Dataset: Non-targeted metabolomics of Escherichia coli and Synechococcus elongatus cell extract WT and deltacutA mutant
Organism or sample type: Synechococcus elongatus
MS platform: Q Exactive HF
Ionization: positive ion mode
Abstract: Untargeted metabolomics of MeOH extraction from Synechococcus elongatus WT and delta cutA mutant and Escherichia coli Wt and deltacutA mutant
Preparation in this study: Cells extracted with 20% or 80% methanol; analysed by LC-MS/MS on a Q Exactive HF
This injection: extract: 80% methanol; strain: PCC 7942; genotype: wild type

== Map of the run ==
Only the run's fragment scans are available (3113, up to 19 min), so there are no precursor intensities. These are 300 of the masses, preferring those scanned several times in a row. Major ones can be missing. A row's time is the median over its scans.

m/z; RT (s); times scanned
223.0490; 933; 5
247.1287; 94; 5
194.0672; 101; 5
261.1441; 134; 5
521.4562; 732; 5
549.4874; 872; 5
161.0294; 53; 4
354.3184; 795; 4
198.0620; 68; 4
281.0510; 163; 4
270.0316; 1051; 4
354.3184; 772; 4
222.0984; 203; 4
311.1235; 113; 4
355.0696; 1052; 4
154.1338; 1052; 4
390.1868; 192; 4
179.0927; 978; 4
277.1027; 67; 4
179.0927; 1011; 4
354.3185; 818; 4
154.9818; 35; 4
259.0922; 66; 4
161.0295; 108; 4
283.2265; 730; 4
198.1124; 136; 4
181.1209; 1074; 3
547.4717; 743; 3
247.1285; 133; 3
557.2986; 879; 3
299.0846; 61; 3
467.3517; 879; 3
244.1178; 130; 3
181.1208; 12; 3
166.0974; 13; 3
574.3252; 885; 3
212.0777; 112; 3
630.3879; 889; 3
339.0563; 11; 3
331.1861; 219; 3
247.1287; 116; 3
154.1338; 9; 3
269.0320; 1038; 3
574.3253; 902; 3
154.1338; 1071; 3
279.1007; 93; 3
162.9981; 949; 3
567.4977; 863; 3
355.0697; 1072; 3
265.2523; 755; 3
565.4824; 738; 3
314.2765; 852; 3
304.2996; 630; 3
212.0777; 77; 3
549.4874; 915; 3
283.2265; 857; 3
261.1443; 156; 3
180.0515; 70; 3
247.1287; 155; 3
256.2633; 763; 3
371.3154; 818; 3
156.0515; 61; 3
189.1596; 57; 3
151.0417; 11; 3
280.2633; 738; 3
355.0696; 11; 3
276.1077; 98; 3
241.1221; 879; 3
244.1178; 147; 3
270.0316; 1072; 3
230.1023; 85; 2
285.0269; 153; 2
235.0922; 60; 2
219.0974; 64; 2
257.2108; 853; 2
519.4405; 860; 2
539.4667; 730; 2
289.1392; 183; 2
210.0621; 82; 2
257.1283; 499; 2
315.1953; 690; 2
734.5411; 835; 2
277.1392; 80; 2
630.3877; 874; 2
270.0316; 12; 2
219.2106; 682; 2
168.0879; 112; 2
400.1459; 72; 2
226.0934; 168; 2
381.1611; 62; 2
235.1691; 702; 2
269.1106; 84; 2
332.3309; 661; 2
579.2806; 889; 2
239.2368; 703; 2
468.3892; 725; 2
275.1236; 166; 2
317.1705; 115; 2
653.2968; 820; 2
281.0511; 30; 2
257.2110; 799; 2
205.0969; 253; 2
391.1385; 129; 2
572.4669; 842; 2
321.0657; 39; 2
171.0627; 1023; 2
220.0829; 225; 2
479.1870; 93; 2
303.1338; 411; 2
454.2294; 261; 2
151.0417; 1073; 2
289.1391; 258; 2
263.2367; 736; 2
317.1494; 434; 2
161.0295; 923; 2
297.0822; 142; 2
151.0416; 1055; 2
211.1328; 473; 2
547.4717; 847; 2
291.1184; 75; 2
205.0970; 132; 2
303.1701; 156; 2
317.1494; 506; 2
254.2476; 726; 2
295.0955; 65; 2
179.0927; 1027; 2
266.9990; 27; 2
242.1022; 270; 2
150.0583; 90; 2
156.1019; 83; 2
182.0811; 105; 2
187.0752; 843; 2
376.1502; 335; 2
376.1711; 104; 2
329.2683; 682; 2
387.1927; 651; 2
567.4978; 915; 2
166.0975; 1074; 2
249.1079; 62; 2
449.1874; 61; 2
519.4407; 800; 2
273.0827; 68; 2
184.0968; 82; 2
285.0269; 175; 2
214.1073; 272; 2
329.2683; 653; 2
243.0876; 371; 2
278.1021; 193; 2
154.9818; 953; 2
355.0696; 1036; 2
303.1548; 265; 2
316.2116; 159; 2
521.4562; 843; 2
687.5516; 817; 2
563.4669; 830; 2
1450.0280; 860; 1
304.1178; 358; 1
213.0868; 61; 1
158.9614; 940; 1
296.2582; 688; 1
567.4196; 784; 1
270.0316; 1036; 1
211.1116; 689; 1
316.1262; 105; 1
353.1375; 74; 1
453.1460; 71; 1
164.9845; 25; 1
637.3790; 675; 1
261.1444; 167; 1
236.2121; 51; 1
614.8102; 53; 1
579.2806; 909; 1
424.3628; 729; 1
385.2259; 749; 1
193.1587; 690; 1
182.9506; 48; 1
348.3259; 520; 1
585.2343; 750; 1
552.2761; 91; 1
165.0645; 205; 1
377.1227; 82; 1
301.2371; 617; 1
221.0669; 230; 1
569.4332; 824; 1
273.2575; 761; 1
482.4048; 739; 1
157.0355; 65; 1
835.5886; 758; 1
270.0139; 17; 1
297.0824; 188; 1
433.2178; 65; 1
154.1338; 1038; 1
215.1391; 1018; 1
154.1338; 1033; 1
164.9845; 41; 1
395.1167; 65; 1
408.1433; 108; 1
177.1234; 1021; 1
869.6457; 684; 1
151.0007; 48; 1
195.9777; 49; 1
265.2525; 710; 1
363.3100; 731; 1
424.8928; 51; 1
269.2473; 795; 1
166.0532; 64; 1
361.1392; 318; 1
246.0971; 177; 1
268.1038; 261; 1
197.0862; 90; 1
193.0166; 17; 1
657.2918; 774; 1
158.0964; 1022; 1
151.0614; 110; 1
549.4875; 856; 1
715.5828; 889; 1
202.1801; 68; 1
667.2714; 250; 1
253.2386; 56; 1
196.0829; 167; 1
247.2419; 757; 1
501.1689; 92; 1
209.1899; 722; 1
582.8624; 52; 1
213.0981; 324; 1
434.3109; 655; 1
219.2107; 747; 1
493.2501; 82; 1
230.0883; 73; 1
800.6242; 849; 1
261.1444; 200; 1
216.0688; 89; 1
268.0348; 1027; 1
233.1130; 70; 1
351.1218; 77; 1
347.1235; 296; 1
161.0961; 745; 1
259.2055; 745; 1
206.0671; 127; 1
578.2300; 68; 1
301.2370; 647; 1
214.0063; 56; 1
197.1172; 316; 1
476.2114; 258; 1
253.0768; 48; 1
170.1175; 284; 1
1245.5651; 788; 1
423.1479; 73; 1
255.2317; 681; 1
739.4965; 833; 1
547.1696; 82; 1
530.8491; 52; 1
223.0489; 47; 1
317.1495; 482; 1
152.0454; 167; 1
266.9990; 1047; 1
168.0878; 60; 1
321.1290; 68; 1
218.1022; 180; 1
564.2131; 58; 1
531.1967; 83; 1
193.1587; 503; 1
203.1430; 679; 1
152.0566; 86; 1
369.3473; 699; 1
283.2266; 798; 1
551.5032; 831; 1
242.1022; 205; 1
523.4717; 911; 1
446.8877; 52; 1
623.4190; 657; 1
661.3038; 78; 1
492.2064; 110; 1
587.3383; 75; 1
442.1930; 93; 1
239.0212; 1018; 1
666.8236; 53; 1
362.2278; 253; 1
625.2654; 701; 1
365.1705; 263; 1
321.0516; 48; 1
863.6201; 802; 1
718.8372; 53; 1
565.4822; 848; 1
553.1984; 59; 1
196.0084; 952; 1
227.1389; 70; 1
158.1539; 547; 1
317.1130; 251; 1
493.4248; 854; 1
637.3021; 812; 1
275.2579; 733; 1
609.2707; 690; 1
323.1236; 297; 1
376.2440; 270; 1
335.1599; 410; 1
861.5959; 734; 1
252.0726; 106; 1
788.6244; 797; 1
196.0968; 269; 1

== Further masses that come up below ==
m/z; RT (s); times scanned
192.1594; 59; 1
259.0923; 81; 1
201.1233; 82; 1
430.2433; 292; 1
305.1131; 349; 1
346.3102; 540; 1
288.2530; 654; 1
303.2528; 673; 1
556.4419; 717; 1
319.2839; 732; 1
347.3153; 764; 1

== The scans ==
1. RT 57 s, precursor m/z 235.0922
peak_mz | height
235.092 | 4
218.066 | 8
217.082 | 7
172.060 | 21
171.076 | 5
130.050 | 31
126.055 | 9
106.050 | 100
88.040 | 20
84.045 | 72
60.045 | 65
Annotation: [M+H]+ of C8H14N2O6, probably NC(CCC(=O)NC(CO)C(=O)O)C(=O)O. Class: Carboxylic acids and derivatives.
Ranked candidates for C8H14N2O6 [M+H]+: 0.77 NC(CCC(=O)NC(CO)C(=O)O)C(=O)O; 0.23 none of these
Peak formulas, by exact mass: 235.092 precursor; 218.066 C8H12NO6+ (loss of NH3); 217.082 C8H13N2O5+ (loss of H2O); 172.060 C7H10NO4+ (loss of CH5NO2); 171.076 C7H11N2O3+ (loss of CH2O2 + H2O); 130.050 C5H8NO3+ (*C(=O)CCC(N)C(=O)O); 126.055 C6H8NO2+; 106.050 C3H8NO3+; 88.040 C3H6NO2+; 84.045 C4H6NO+; 60.045 C2H6NO+

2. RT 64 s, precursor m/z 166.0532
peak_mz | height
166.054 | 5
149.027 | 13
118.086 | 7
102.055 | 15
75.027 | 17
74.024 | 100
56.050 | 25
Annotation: C5H11NO3S, seen as [M+H]+. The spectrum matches Methionine sulfoxide, C(=O)(O)C(N)CCS(C)=O (MSI level 2). Compound class: Organic acids and derivatives > Carboxylic acids and derivatives.
Peak formulas, by exact mass: 166.054 precursor; 149.027 C5H9O3S+ (loss of NH3); 102.055 C4H8NO2+ (*CCC(N)C(=O)O); 74.024 C2H4NO2+ (loss of C3H8OS); 56.050 C3H6N+

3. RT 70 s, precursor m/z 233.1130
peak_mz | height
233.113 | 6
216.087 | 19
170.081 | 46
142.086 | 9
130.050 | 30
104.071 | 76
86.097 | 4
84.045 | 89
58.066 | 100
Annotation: [M+H]+ of C9H16N2O5, probably gamma-Glutamyl-2-aminobutyric acid, CCC(NC(=O)CCC(N)C(=O)O)C(=O)O.
Ranked candidates for C9H16N2O5 [M+H]+: 0.83 gamma-Glutamyl-2-aminobutyric acid, CCC(NC(=O)CCC(N)C(=O)O)C(=O)O; 0.17 none of these
Peak formulas, by exact mass: 233.113 precursor; 216.087 C9H14NO5+ (loss of NH3); 170.081 C8H12NO3+ (loss of CH5NO2); 142.086 C7H12NO2+ (loss of C2H5NO3); 130.050 C5H8NO3+; 104.071 C4H10NO2+; 86.097 C5H12N+; 84.045 C4H6NO+; 58.066 C3H8N+

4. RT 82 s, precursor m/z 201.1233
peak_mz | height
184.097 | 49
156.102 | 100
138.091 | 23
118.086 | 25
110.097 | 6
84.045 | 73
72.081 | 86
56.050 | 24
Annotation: [M+H]+ of C9H16N2O3; best candidate, uncertain: 2-(4-aminobut-2-enoylamino)-3-methylbutanoic acid, CC(C)C(NC(=O)C=CCN)C(=O)O.
Ranked candidates for C9H16N2O3 [M+H]+: 0.55 2-(4-aminobut-2-enoylamino)-3-methylbutanoic acid, CC(C)C(NC(=O)C=CCN)C(=O)O; 0.06 CC=C(N)C(=O)NC(C(=O)O)C(C)C (in silico); 0.39 none of these
Peak formulas, by exact mass: 184.097 C9H14NO3+ (loss of NH3); 156.102 C8H14NO2+ (loss of CH3NO); 138.091 C8H12NO+ (loss of CH5NO2); 118.086 C5H12NO2+ (loss of C4H5NO); 110.097 C7H12N+ (loss of C2H5NO3); 84.045 C4H6NO+; 72.081 C4H10N+; 56.050 C3H6N+

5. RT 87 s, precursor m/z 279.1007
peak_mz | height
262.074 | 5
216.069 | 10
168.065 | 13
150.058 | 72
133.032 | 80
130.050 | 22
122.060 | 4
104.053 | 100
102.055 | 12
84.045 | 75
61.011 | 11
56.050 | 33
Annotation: Level 2: gamma-Glutamylmethionine | C10H18N2O5S | [M+H]+ | CSCCC(N=C(O)CCC(N)C(=O)O)C(=O)O.
Peak formulas, by exact mass: 216.069 C9H14NO3S+ (loss of CH5NO2); 168.065 C8H10NO3+; 150.058 C5H12NO2S+; 133.032 C5H9O2S+ (*C(CCSC)C(=O)O); 130.050 C5H8NO3+; 122.060 C7H8NO+; 104.053 C4H10NS+; 102.055 C4H8NO2+ (*CCC(N)C(=O)O); 84.045 C4H6NO+; 61.011 C2H5S+; 56.050 C3H6N+

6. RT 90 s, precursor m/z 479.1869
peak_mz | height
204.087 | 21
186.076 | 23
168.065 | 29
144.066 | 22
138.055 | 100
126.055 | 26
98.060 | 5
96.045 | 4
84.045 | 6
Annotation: [M+H-H2O]+ of C19H32N2O13; probably (NAG)(NAM)-None, CC(=O)NC1C(OC2C(CO)OC(O)C(NC(C)=O)C2OC(C)C(=O)O)OC(CO)C(O)C1O or a near isomer.
Ranked candidates: 0.48 (NAG)(NAM)-None, CC(=O)NC1C(OC2C(CO)OC(O)C(NC(C)=O)C2OC(C)C(=O)O)OC(CO)C(O)C1O as [M+H-H2O]+; 0.07 (NAG)(anNAM)-None, CC(=O)NC1C(OC2C3COC(O3)C(NC(C)=O)C2OC(C)C(=O)O)OC(CO)C(O)C1O as [M+H]+; 0.07 beta-MurNAc-(1->4)-GlcpNAc, CC(=O)NC1C(O)OC(CO)C(OC2OC(CO)C(O)C(OC(C)C(=O)O)C2NC(C)=O)C1O as [M+H-H2O]+; 0.03 CC(=O)NC1C(OC(=O)C(C)OC2C(O)C(CO)OC(O)C2NC(C)=O)OC(CO)C(O)C1O as [M+H-H2O]+; 0.35 none of these
Peak formulas, by exact mass: 204.087 C8H14NO5+; 186.076 C8H12NO4+; 168.065 C8H10NO3+; 144.066 C6H10NO3+; 138.055 C7H8NO2+; 126.055 C6H8NO2+; 98.060 C5H8NO+; 96.045 C5H6NO+; 84.045 C4H6NO+

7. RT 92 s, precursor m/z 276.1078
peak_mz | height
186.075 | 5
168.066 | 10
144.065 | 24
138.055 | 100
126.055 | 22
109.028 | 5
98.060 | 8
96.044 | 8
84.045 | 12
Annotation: [M+H-H2O]+ of C11H19NO8, probably N-Acetylmuramic Acid, CC(=O)NC1C(O)OC(CO)C(O)C1OC(C)C(=O)O. Class: Organooxygen compounds.
Ranked candidates: 0.77 N-Acetylmuramic Acid, CC(=O)NC1C(O)OC(CO)C(O)C1OC(C)C(=O)O as [M+H-H2O]+; 0.13 CC(O)=NC1C2OCC(O2)C(O)C1OC(C)C(=O)O as [M+H]+; 0.10 none of these
Peak formulas, by exact mass: 168.066 C8H10NO3+; 144.065 C6H10NO3+; 138.055 C7H8NO2+; 126.055 C6H8NO2+; 109.028 C6H5O2+; 98.060 C5H8NO+; 96.044 C5H6NO+; 84.045 C4H6NO+

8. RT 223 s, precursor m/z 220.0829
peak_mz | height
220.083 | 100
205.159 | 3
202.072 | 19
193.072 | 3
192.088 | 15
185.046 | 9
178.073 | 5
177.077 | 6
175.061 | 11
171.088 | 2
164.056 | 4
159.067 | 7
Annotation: C9H9N5O2, [M+H]+, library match (level 2). SMILES CCC(=O)c1cnc2[nH]c(N)nc(=O)c2n1 No standard was run, so an isomer is possible.
Peak formulas, by exact mass: 220.083 precursor; 202.072 C9H8N5O+ (loss of H2O); 193.072 C8H9N4O2+ (loss of HCN); 192.088 C8H10N5O+ (loss of CO); 185.046 C9H5N4O+ (loss of H2O + NH3); 178.073 C7H8N5O+ (loss of C2H2O); 177.077 C8H9N4O+ (loss of HNCO); 175.061 C8H7N4O+ (loss of CH3NO); 164.056 C6H6N5O+ (*c1cnc2[nH]c(N)nc(=O)c2n1); 159.067 C8H7N4+ (loss of CH3NO2)

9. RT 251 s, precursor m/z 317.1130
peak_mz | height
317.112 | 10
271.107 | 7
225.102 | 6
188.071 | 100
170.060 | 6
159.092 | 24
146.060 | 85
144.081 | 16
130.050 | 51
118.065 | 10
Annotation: [M+H-H2O]+ of C16H18N2O6; best candidate, uncertain: O=C(O)CCC(NC(Cc1c[nH]c2ccccc12)C(=O)O)C(=O)O. Class: Carboxylic acids and derivatives.
Ranked candidates for C16H18N2O6 [M+H-H2O]+: 0.54 O=C(O)CCC(NC(Cc1c[nH]c2ccccc12)C(=O)O)C(=O)O; 0.09 O=C(CCC(O)C(=O)O)NC(Cc1c[nH]c2ccccc12)C(=O)O; 0.37 none of these
Peak formulas, by exact mass: 317.112 precursor; 225.102 C14H13N2O+ (loss of C2H4O4); 188.071 C11H10NO2+; 170.060 C11H8NO+; 159.092 C10H11N2+; 146.060 C9H8NO+; 144.081 C10H10N+; 130.050 C5H8NO3+; 118.065 C8H8N+

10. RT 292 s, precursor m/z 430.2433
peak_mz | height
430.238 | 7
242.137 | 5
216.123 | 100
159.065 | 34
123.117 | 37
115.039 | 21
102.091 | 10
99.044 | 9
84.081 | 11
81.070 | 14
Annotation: [M+H]+ of C21H35NO8, probably COC(=O)CCC(=O)OCCN1C(C)(C)CC(OC(=O)CCC(=O)OC)CC1(C)C. Class: Carboxylic acids and derivatives.
Ranked candidates for C21H35NO8 [M+H]+: 0.78 COC(=O)CCC(=O)OCCN1C(C)(C)CC(OC(=O)CCC(=O)OC)CC1(C)C; 0.22 none of these
Peak formulas, by exact mass: 216.123 C10H18NO4+; 159.065 C7H11O4+ (*CCOC(=O)CCC(=O)OC); 123.117 C9H15+; 115.039 C5H7O3+ (*C(=O)CCC(=O)OC); 102.091 C5H12NO+; 99.044 C5H7O2+; 84.081 C5H10N+ tetrahydropyridinium (piperidine type); 81.070 C6H9+

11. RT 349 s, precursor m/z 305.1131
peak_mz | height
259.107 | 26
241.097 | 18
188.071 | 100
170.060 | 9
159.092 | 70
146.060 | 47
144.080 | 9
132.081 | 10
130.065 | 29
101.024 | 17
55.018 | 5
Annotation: Neutral formula C15H16N2O5 ([M+H]+); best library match 2-(3-carboxypropanoylamino)-3-indol-3-ylpropanoic acid, SMILES O=C(O)CCC(=O)NC(Cc1c[nH]c2ccccc12)C(=O)O.
Peak formulas, by exact mass: 188.071 C11H10NO2+ (*C(Cc1c[nH]c2ccccc12)C(=O)O); 170.060 C11H8NO+; 159.092 C10H11N2+ tryptophan immonium; 146.060 C9H8NO+; 144.080 C10H10N+; 132.081 C9H10N+ (*Cc1c[nH]c2ccccc12); 130.065 C9H8N+ indolylmethyl (quinolinium); 101.024 C4H5O3+ (*C(=O)CCC(=O)O); 55.018 C3H3O+

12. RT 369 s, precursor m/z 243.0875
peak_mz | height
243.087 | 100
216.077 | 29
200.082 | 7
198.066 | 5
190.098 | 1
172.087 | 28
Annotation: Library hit: lumichrome; C12H10N4O2; [M+H]+; Cc1cc2nc3nc(O)nc(O)c3nc2cc1C.
Peak formulas, by exact mass: 243.087 precursor; 216.077 C11H10N3O2+ (loss of HCN); 200.082 C11H10N3O+ (loss of HNCO); 198.066 C11H8N3O+ (loss of CH3NO); 172.087 C10H10N3+ (loss of C2HNO2)

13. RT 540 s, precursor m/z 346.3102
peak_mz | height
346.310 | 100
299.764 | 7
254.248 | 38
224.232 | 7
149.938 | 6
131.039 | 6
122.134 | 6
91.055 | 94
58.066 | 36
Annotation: Tentatively CC(=O)CCCCCCCCCCCC[N+](C)(C)Cc1ccccc1 or a related isomer (C23H40NO, [M]+). Class: Benzene and substituted derivatives.
Peak formulas, by exact mass: 346.310 precursor; 254.248 C16H32NO+ (loss of C7H8); 91.055 C7H7+; 58.066 C3H8N+

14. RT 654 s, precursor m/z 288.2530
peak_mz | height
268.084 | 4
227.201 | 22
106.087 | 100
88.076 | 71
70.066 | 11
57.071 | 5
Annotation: [M+H]+ of C16H33NO3: Lauryl diethanolamide, CCCCCCCCCCCC(=O)N(CCO)CCO, or an isomer much like it. Class: Fatty Acyls.
Ranked candidates for C16H33NO3 [M+H]+: 0.16 Lauryl diethanolamide, CCCCCCCCCCCC(=O)N(CCO)CCO; 0.84 none of these
Peak formulas, by exact mass: 227.201 C14H27O2+ (loss of C2H7NO); 106.087 C4H12NO2+; 88.076 C4H10NO+; 70.066 C4H8N+; 57.071 C4H9+

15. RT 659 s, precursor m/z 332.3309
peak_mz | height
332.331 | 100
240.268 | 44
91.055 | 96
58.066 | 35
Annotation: [M]+ of C23H42N: Benzyl-dimethyl-tetradecylammonium, CCCCCCCCCCCCCC[N+](C)(C)Cc1ccccc1, or an isomer much like it. Class: Benzene and substituted derivatives.
Peak formulas, by exact mass: 332.331 precursor; 240.268 C16H34N+ (loss of C7H8); 91.055 C7H7+; 58.066 C3H8N+

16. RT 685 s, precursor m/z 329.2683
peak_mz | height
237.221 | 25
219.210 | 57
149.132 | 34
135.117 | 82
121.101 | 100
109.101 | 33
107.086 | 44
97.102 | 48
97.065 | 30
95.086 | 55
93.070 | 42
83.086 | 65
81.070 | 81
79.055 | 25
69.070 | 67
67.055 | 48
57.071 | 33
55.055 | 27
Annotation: Lipid MG 16:1 (C19H36O4, [M+H]+); chains and positions are not fixed.
Peak formulas, by exact mass: 237.221 C16H29O+ (loss of C3H8O3); 219.210 C16H27+; 149.132 C11H17+; 135.117 C10H15+; 121.101 C9H13+; 109.101 C8H13+; 107.086 C8H11+; 97.102 C7H13+; 97.065 C6H9O+; 95.086 C7H11+; 93.070 C7H9+; 83.086 C6H11+; 81.070 C6H9+; 79.055 C6H7+; 69.070 C5H9+; 67.055 C5H7+; 57.071 C4H9+; 55.055 C4H7+

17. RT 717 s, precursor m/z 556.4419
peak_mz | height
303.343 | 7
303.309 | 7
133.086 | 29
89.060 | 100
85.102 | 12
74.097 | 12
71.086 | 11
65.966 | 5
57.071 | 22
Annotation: Tentatively Octaethylene glycol monododecyl ether, CCCCCCCCCCCCOCCOCCOCCOCCOCCOCCOCCOCCO or a related isomer (C28H58O9, [M+NH4]+). Class: Organooxygen compounds.
Peak formulas, by exact mass: 133.086 C6H13O3+; 89.060 C4H9O2+; 85.102 C6H13+; 71.086 C5H11+; 57.071 C4H9+

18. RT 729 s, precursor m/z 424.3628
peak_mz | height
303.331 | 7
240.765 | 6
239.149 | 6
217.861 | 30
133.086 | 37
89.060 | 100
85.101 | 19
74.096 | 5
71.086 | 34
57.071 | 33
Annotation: Tentatively Laureth-5, CCCCCCCCCCCCOCCOCCOCCOCCOCCO or a related isomer (C22H46O6, [M+NH4]+). Class: Organooxygen compounds.
Peak formulas, by exact mass: 239.149 C10H23O6+; 85.101 C6H13+; 71.086 C5H11+; 57.071 C4H9+

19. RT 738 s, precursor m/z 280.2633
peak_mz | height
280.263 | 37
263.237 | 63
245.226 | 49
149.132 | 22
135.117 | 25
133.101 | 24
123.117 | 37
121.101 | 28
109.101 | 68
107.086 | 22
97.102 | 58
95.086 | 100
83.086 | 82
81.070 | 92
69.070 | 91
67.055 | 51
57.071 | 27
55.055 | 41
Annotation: A weak lead: FA 18:2 amide, C18H33NO, [M+H]+.
Peak formulas, by exact mass: 280.263 precursor; 263.237 C18H31O+ (loss of NH3); 245.226 C18H29+ (loss of H2O + NH3); 149.132 C11H17+; 135.117 C10H15+; 133.101 C10H13+; 123.117 C9H15+; 121.101 C9H13+; 109.101 C8H13+; 107.086 C8H11+; 97.102 C7H13+; 95.086 C7H11+; 83.086 C6H11+; 81.070 C6H9+; 69.070 C5H9+; 67.055 C5H7+; 57.071 C4H9+; 55.055 C4H7+

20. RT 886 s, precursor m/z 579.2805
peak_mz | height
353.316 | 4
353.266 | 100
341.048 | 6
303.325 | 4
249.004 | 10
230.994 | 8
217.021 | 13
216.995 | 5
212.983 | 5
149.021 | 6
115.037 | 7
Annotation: Likely the lipid SQMG 16:0 (C25H48O11S, [M+Na]+).
Peak formulas, by exact mass: 353.266 C19H38NaO4+; 115.037 C3H8NaO3+

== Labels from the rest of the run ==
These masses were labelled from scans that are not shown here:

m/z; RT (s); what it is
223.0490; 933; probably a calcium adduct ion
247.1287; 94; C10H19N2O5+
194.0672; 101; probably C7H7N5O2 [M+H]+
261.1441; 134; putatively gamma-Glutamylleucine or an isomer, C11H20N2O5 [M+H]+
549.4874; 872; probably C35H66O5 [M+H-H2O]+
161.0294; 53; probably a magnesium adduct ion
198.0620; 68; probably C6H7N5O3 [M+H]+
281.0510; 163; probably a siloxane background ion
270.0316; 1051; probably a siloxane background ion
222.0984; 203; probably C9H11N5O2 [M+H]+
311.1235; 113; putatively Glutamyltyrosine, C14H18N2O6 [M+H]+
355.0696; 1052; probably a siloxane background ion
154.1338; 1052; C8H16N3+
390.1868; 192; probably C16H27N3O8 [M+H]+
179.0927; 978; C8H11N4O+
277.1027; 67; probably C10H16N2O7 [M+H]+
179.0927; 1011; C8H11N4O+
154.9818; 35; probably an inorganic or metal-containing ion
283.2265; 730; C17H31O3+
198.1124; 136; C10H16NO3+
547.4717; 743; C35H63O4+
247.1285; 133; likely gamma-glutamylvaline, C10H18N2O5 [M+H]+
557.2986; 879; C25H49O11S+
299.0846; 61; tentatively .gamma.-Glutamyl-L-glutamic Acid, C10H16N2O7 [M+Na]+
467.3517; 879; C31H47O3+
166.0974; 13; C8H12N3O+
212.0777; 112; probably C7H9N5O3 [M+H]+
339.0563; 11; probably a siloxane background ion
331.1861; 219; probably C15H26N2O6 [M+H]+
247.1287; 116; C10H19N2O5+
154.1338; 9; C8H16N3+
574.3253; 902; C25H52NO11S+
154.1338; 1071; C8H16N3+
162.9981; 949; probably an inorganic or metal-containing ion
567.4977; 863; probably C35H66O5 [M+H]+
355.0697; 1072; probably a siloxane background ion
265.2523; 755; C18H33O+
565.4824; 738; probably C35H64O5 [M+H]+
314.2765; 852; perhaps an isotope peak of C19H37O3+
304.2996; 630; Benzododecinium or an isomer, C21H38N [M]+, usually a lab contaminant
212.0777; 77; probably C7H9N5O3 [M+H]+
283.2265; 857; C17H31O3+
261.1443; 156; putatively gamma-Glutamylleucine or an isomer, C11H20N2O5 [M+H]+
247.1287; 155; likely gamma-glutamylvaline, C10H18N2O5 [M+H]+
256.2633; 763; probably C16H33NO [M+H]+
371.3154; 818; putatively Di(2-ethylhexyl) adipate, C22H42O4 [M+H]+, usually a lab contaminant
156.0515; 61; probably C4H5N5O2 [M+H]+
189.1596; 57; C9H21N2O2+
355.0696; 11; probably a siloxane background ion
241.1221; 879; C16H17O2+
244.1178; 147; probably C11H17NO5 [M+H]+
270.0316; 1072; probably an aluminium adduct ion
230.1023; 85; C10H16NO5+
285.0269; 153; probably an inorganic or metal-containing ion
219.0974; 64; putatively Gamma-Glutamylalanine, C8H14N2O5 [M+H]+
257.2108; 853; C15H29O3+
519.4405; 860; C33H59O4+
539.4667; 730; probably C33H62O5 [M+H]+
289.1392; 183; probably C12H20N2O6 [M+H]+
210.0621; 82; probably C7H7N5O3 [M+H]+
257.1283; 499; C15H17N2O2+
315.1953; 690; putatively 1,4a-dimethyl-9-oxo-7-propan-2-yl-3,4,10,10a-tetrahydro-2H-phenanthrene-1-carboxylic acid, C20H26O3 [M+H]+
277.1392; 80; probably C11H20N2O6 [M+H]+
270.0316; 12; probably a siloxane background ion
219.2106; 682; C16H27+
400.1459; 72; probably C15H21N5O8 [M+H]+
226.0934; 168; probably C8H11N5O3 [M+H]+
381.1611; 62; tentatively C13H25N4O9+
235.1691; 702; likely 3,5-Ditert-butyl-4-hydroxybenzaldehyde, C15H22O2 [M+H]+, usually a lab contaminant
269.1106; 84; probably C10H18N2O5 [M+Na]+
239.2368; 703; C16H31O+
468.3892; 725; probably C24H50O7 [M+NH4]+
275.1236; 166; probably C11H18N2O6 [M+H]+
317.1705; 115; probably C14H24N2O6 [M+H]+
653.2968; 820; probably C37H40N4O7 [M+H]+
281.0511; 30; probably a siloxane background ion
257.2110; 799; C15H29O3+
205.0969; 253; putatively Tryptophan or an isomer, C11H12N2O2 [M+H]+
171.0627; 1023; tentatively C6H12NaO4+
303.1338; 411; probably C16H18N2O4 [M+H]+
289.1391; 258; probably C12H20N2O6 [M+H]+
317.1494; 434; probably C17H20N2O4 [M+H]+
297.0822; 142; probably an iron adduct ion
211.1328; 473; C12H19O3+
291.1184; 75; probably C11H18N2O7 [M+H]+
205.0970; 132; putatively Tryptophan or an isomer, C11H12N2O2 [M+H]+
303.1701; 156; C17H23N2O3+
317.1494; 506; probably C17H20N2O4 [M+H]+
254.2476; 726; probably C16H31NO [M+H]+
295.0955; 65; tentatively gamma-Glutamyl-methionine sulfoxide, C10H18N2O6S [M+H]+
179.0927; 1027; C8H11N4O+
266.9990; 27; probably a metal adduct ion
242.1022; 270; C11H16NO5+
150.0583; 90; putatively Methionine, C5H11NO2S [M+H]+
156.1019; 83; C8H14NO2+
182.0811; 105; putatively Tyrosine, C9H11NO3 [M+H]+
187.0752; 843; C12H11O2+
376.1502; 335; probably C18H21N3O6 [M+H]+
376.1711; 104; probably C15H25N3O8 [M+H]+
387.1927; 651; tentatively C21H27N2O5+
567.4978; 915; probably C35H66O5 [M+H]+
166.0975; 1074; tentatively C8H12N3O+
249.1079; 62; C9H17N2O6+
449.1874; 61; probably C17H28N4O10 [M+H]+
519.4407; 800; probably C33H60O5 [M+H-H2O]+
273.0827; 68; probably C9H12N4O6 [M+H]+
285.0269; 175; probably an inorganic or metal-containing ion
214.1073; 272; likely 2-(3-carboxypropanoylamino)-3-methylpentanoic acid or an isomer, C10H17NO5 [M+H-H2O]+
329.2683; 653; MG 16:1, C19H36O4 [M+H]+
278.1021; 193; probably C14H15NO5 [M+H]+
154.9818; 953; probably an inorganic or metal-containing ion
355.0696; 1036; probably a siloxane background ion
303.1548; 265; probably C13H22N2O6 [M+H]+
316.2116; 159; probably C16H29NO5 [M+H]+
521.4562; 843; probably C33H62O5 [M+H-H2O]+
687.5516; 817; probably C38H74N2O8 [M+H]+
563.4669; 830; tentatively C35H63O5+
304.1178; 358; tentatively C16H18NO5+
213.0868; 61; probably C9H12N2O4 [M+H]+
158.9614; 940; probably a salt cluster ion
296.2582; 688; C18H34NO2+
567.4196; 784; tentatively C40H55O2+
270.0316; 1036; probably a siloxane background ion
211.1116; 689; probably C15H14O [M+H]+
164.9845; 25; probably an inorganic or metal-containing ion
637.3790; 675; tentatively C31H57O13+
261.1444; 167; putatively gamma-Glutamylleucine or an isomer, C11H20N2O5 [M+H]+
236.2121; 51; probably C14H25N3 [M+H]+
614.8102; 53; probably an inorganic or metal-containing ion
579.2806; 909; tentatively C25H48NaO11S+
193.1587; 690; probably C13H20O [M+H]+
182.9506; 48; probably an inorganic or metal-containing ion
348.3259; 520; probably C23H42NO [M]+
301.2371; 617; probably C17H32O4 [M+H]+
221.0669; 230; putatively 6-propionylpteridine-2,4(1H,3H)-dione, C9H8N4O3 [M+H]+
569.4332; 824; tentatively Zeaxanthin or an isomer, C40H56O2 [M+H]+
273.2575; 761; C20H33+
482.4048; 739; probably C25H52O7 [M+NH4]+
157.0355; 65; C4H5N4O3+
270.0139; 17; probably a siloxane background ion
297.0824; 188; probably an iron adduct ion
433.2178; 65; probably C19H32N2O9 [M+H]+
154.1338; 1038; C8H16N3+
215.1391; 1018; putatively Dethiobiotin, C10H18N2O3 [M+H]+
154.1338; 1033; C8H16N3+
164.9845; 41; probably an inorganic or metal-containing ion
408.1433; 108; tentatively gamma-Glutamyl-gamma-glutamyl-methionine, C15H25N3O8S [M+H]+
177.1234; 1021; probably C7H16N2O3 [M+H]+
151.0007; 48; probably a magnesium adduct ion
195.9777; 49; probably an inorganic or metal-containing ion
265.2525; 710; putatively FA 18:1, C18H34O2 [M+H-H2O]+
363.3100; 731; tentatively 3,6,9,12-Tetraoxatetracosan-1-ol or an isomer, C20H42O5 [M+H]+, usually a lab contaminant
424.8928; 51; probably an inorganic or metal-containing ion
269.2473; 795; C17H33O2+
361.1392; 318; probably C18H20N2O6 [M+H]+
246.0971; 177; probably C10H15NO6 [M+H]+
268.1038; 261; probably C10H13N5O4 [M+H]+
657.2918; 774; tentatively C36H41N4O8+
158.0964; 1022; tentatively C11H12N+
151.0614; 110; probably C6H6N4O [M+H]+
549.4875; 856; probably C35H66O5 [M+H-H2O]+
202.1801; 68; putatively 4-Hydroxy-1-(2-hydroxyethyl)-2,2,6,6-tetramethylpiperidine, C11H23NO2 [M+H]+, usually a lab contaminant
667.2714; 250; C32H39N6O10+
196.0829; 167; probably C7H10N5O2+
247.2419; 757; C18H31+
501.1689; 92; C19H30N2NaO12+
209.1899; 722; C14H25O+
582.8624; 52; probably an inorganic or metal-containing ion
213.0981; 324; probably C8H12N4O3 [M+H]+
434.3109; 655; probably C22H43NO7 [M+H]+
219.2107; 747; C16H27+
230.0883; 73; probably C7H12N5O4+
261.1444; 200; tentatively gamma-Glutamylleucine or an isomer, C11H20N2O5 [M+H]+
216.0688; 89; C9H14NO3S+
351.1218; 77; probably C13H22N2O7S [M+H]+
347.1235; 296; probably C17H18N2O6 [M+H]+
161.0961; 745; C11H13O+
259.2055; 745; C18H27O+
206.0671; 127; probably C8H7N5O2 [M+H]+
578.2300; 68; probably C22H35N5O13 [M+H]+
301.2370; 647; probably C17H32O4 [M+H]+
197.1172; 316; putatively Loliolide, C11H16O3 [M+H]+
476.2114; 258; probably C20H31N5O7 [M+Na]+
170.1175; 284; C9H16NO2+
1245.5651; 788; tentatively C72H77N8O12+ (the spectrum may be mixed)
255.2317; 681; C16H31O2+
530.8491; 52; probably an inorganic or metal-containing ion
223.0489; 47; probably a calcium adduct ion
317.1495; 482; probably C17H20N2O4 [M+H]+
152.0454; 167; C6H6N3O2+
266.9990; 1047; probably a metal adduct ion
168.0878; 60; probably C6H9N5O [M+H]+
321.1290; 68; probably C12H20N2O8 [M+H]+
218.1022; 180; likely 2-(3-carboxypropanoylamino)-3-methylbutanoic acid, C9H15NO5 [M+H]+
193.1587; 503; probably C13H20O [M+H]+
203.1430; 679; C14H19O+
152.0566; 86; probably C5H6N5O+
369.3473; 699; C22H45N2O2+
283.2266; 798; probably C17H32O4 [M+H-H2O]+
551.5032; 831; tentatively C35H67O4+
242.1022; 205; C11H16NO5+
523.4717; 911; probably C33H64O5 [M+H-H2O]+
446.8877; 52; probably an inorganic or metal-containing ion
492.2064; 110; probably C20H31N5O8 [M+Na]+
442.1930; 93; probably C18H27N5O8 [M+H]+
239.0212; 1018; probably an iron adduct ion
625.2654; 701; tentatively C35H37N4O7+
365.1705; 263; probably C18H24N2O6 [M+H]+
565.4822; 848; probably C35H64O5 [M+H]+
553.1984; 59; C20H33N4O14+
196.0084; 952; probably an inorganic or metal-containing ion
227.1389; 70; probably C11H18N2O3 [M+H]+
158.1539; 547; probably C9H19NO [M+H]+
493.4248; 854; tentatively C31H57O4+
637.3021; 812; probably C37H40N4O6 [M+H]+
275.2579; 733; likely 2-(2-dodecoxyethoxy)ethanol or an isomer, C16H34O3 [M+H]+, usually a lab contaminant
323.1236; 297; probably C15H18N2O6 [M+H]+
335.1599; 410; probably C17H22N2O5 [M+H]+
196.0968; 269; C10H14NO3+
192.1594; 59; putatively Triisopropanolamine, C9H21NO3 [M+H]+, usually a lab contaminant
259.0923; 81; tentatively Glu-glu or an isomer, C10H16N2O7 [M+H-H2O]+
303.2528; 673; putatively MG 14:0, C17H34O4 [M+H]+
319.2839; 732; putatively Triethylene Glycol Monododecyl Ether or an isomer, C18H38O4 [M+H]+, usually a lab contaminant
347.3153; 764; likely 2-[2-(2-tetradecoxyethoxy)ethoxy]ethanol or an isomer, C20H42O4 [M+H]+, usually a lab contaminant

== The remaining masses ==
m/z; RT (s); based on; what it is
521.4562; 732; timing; probably [M+H-H2O]+ of the molecule that gives 539.4667 (C33H62O5)
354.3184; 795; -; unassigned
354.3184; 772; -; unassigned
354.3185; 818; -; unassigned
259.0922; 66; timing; probably [M+H-H2O]+ of the molecule that gives 277.1027 (C10H16N2O7)
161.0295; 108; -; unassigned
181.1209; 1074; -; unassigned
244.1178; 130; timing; probably [M+H-NH3]+ of the molecule that gives 261.1441 (putatively gamma-Glutamylleucine or an isomer)
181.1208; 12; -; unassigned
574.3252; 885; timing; probably [M+NH4]+ of the molecule that gives 579.2806 (likely SQMG 16:0)
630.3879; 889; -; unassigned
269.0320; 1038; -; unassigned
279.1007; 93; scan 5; putatively gamma-Glutamylmethionine, C10H18N2O5S [M+H]+
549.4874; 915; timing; probably [M+H-H2O]+ of the molecule that gives 567.4978 (C35H66O5)
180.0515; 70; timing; probably [M+H-H2O]+ of the molecule that gives 198.0620 (C6H7N5O3)
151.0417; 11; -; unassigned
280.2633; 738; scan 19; tentatively FA 18:2 amide, C18H33NO [M+H]+
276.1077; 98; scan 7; likely N-Acetylmuramic Acid, C11H19NO8 [M+H-H2O]+
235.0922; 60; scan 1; likely NC(CCC(=O)NC(CO)C(=O)O)C(=O)O, C8H14N2O6 [M+H]+
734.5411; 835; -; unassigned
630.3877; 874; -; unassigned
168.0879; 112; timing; probably [M+NH4]+ of the molecule that gives 151.0614 (C6H6N4O)
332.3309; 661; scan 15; Benzyl-dimethyl-tetradecylammonium or an isomer, C23H42N [M]+, usually a lab contaminant
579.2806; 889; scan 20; likely SQMG 16:0, C25H48O11S [M+Na]+
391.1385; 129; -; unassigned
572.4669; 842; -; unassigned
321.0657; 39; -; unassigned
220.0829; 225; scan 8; putatively CCC(=O)c1cnc2[nH]c(N)nc(=O)c2n1, C9H9N5O2 [M+H]+
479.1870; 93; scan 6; likely (NAG)(NAM)-None or an isomer, C19H32N2O13 [M+H-H2O]+
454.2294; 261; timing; probably [M+H]+ of the molecule that gives 476.2114 (C20H31N5O7)
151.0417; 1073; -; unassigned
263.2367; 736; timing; probably [M+H-NH3]+ of the molecule that gives 280.2633 (tentatively FA 18:2 amide)
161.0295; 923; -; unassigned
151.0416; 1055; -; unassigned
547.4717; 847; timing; probably [M+H-H2O]+ of the molecule that gives 565.4822 (C35H64O5)
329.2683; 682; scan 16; MG 16:1, C19H36O4 [M+H]+
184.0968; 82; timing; probably [M+H-NH3]+ of the molecule that gives 201.1233 (C9H16N2O3)
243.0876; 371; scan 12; putatively lumichrome, C12H10N4O2 [M+H]+
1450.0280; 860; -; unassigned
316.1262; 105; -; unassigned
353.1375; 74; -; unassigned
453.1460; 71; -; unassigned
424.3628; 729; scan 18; tentatively Laureth-5 or an isomer, C22H46O6 [M+NH4]+, usually a lab contaminant
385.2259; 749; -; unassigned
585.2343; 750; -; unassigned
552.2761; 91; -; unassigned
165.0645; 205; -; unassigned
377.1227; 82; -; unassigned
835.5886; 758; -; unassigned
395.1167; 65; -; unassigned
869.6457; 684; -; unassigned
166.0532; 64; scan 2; putatively Methionine sulfoxide, C5H11NO3S [M+H]+
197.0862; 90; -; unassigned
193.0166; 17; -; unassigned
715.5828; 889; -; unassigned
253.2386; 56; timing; probably [M+NH4]+ of the molecule that gives 236.2121 (C14H25N3)
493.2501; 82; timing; probably [2M+H]+ of the molecule that gives 269.1106 (C10H18N2O5)
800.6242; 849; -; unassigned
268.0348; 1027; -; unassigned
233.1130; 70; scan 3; likely gamma-Glutamyl-2-aminobutyric acid, C9H16N2O5 [M+H]+
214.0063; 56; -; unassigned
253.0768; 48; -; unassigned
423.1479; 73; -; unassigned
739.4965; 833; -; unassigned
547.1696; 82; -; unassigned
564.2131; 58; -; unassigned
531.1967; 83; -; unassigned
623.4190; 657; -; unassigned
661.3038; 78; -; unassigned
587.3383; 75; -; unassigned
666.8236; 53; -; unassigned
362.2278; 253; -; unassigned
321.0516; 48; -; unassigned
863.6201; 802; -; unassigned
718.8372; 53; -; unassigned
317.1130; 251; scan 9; tentatively O=C(O)CCC(NC(Cc1c[nH]c2ccccc12)C(=O)O)C(=O)O, C16H18N2O6 [M+H-H2O]+
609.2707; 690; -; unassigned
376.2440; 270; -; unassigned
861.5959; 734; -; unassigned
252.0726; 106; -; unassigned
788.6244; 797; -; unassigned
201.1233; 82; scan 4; tentatively 2-(4-aminobut-2-enoylamino)-3-methylbutanoic acid, C9H16N2O3 [M+H]+
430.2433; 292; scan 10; likely COC(=O)CCC(=O)OCCN1C(C)(C)CC(OC(=O)CCC(=O)OC)CC1(C)C, C21H35NO8 [M+H]+, usually a lab contaminant
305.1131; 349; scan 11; putatively 2-(3-carboxypropanoylamino)-3-indol-3-ylpropanoic acid, C15H16N2O5 [M+H]+
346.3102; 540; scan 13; tentatively CC(=O)CCCCCCCCCCCC[N+](C)(C)Cc1ccccc1 or an isomer, C23H40NO [M]+, usually a lab contaminant
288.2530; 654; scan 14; Lauryl diethanolamide or an isomer, C16H33NO3 [M+H]+, usually a lab contaminant
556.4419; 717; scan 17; tentatively Octaethylene glycol monododecyl ether or an isomer, C28H58O9 [M+NH4]+, usually a lab contaminant

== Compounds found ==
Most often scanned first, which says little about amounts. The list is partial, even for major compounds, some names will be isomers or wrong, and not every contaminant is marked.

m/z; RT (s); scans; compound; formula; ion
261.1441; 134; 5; putatively gamma-Glutamylleucine or an isomer; C11H20N2O5; [M+H]+
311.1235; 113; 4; putatively Glutamyltyrosine; C14H18N2O6; [M+H]+
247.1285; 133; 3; likely gamma-glutamylvaline; C10H18N2O5; [M+H]+
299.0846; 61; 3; tentatively .gamma.-Glutamyl-L-glutamic Acid; C10H16N2O7; [M+Na]+
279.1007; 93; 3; putatively gamma-Glutamylmethionine; C10H18N2O5S; [M+H]+
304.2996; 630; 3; Benzododecinium or an isomer, usually a lab contaminant; C21H38N; [M]+
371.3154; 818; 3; putatively Di(2-ethylhexyl) adipate, usually a lab contaminant; C22H42O4; [M+H]+
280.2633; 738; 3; tentatively FA 18:2 amide; C18H33NO; [M+H]+
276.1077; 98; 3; likely N-Acetylmuramic Acid; C11H19NO8; [M+H-H2O]+
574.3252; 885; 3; likely SQMG 16:0; C25H48O11S; probably [M+NH4]+
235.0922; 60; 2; likely NC(CCC(=O)NC(CO)C(=O)O)C(=O)O; C8H14N2O6; [M+H]+
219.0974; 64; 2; putatively Gamma-Glutamylalanine; C8H14N2O5; [M+H]+
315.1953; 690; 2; putatively 1,4a-dimethyl-9-oxo-7-propan-2-yl-3,4,10,10a-tetrahydro-2H-phenanthrene-1-carboxylic acid; C20H26O3; [M+H]+
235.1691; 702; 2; likely 3,5-Ditert-butyl-4-hydroxybenzaldehyde, usually a lab contaminant; C15H22O2; [M+H]+
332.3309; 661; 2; Benzyl-dimethyl-tetradecylammonium or an isomer, usually a lab contaminant; C23H42N; [M]+
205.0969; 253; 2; putatively Tryptophan or an isomer; C11H12N2O2; [M+H]+
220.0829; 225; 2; putatively CCC(=O)c1cnc2[nH]c(N)nc(=O)c2n1; C9H9N5O2; [M+H]+
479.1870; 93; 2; likely (NAG)(NAM)-None or an isomer; C19H32N2O13; [M+H-H2O]+
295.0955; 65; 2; tentatively gamma-Glutamyl-methionine sulfoxide; C10H18N2O6S; [M+H]+
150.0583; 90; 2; putatively Methionine; C5H11NO2S; [M+H]+
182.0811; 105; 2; putatively Tyrosine; C9H11NO3; [M+H]+
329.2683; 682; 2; MG 16:1; C19H36O4; [M+H]+
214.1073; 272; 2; likely 2-(3-carboxypropanoylamino)-3-methylpentanoic acid or an isomer; C10H17NO5; [M+H-H2O]+
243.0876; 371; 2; putatively lumichrome; C12H10N4O2; [M+H]+
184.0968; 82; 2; tentatively 2-(4-aminobut-2-enoylamino)-3-methylbutanoic acid; C9H16N2O3; probably [M+H-NH3]+
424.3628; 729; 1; tentatively Laureth-5 or an isomer, usually a lab contaminant; C22H46O6; [M+NH4]+
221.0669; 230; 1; putatively 6-propionylpteridine-2,4(1H,3H)-dione; C9H8N4O3; [M+H]+
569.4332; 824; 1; tentatively Zeaxanthin or an isomer; C40H56O2; [M+H]+
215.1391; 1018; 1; putatively Dethiobiotin; C10H18N2O3; [M+H]+
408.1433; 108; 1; tentatively gamma-Glutamyl-gamma-glutamyl-methionine; C15H25N3O8S; [M+H]+
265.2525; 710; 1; putatively FA 18:1; C18H34O2; [M+H-H2O]+
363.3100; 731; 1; tentatively 3,6,9,12-Tetraoxatetracosan-1-ol or an isomer, usually a lab contaminant; C20H42O5; [M+H]+
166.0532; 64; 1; putatively Methionine sulfoxide; C5H11NO3S; [M+H]+
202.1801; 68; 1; putatively 4-Hydroxy-1-(2-hydroxyethyl)-2,2,6,6-tetramethylpiperidine, usually a lab contaminant; C11H23NO2; [M+H]+
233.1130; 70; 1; likely gamma-Glutamyl-2-aminobutyric acid; C9H16N2O5; [M+H]+
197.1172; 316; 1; putatively Loliolide; C11H16O3; [M+H]+
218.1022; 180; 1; likely 2-(3-carboxypropanoylamino)-3-methylbutanoic acid; C9H15NO5; [M+H]+
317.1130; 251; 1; tentatively O=C(O)CCC(NC(Cc1c[nH]c2ccccc12)C(=O)O)C(=O)O; C16H18N2O6; [M+H-H2O]+
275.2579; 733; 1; likely 2-(2-dodecoxyethoxy)ethanol or an isomer, usually a lab contaminant; C16H34O3; [M+H]+
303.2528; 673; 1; putatively MG 14:0; C17H34O4; [M+H]+
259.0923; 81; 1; tentatively Glu-glu or an isomer; C10H16N2O7; [M+H-H2O]+
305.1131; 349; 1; putatively 2-(3-carboxypropanoylamino)-3-indol-3-ylpropanoic acid; C15H16N2O5; [M+H]+
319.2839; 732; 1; putatively Triethylene Glycol Monododecyl Ether or an isomer, usually a lab contaminant; C18H38O4; [M+H]+
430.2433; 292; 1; likely COC(=O)CCC(=O)OCCN1C(C)(C)CC(OC(=O)CCC(=O)OC)CC1(C)C, usually a lab contaminant; C21H35NO8; [M+H]+
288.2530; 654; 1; Lauryl diethanolamide or an isomer, usually a lab contaminant; C16H33NO3; [M+H]+
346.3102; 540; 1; tentatively CC(=O)CCCCCCCCCCCC[N+](C)(C)Cc1ccccc1 or an isomer, usually a lab contaminant; C23H40NO; [M]+
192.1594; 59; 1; putatively Triisopropanolamine, usually a lab contaminant; C9H21NO3; [M+H]+
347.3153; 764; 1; likely 2-[2-(2-tetradecoxyethoxy)ethoxy]ethanol or an isomer, usually a lab contaminant; C20H42O4; [M+H]+
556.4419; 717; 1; tentatively Octaethylene glycol monododecyl ether or an isomer, usually a lab contaminant; C28H58O9; [M+NH4]+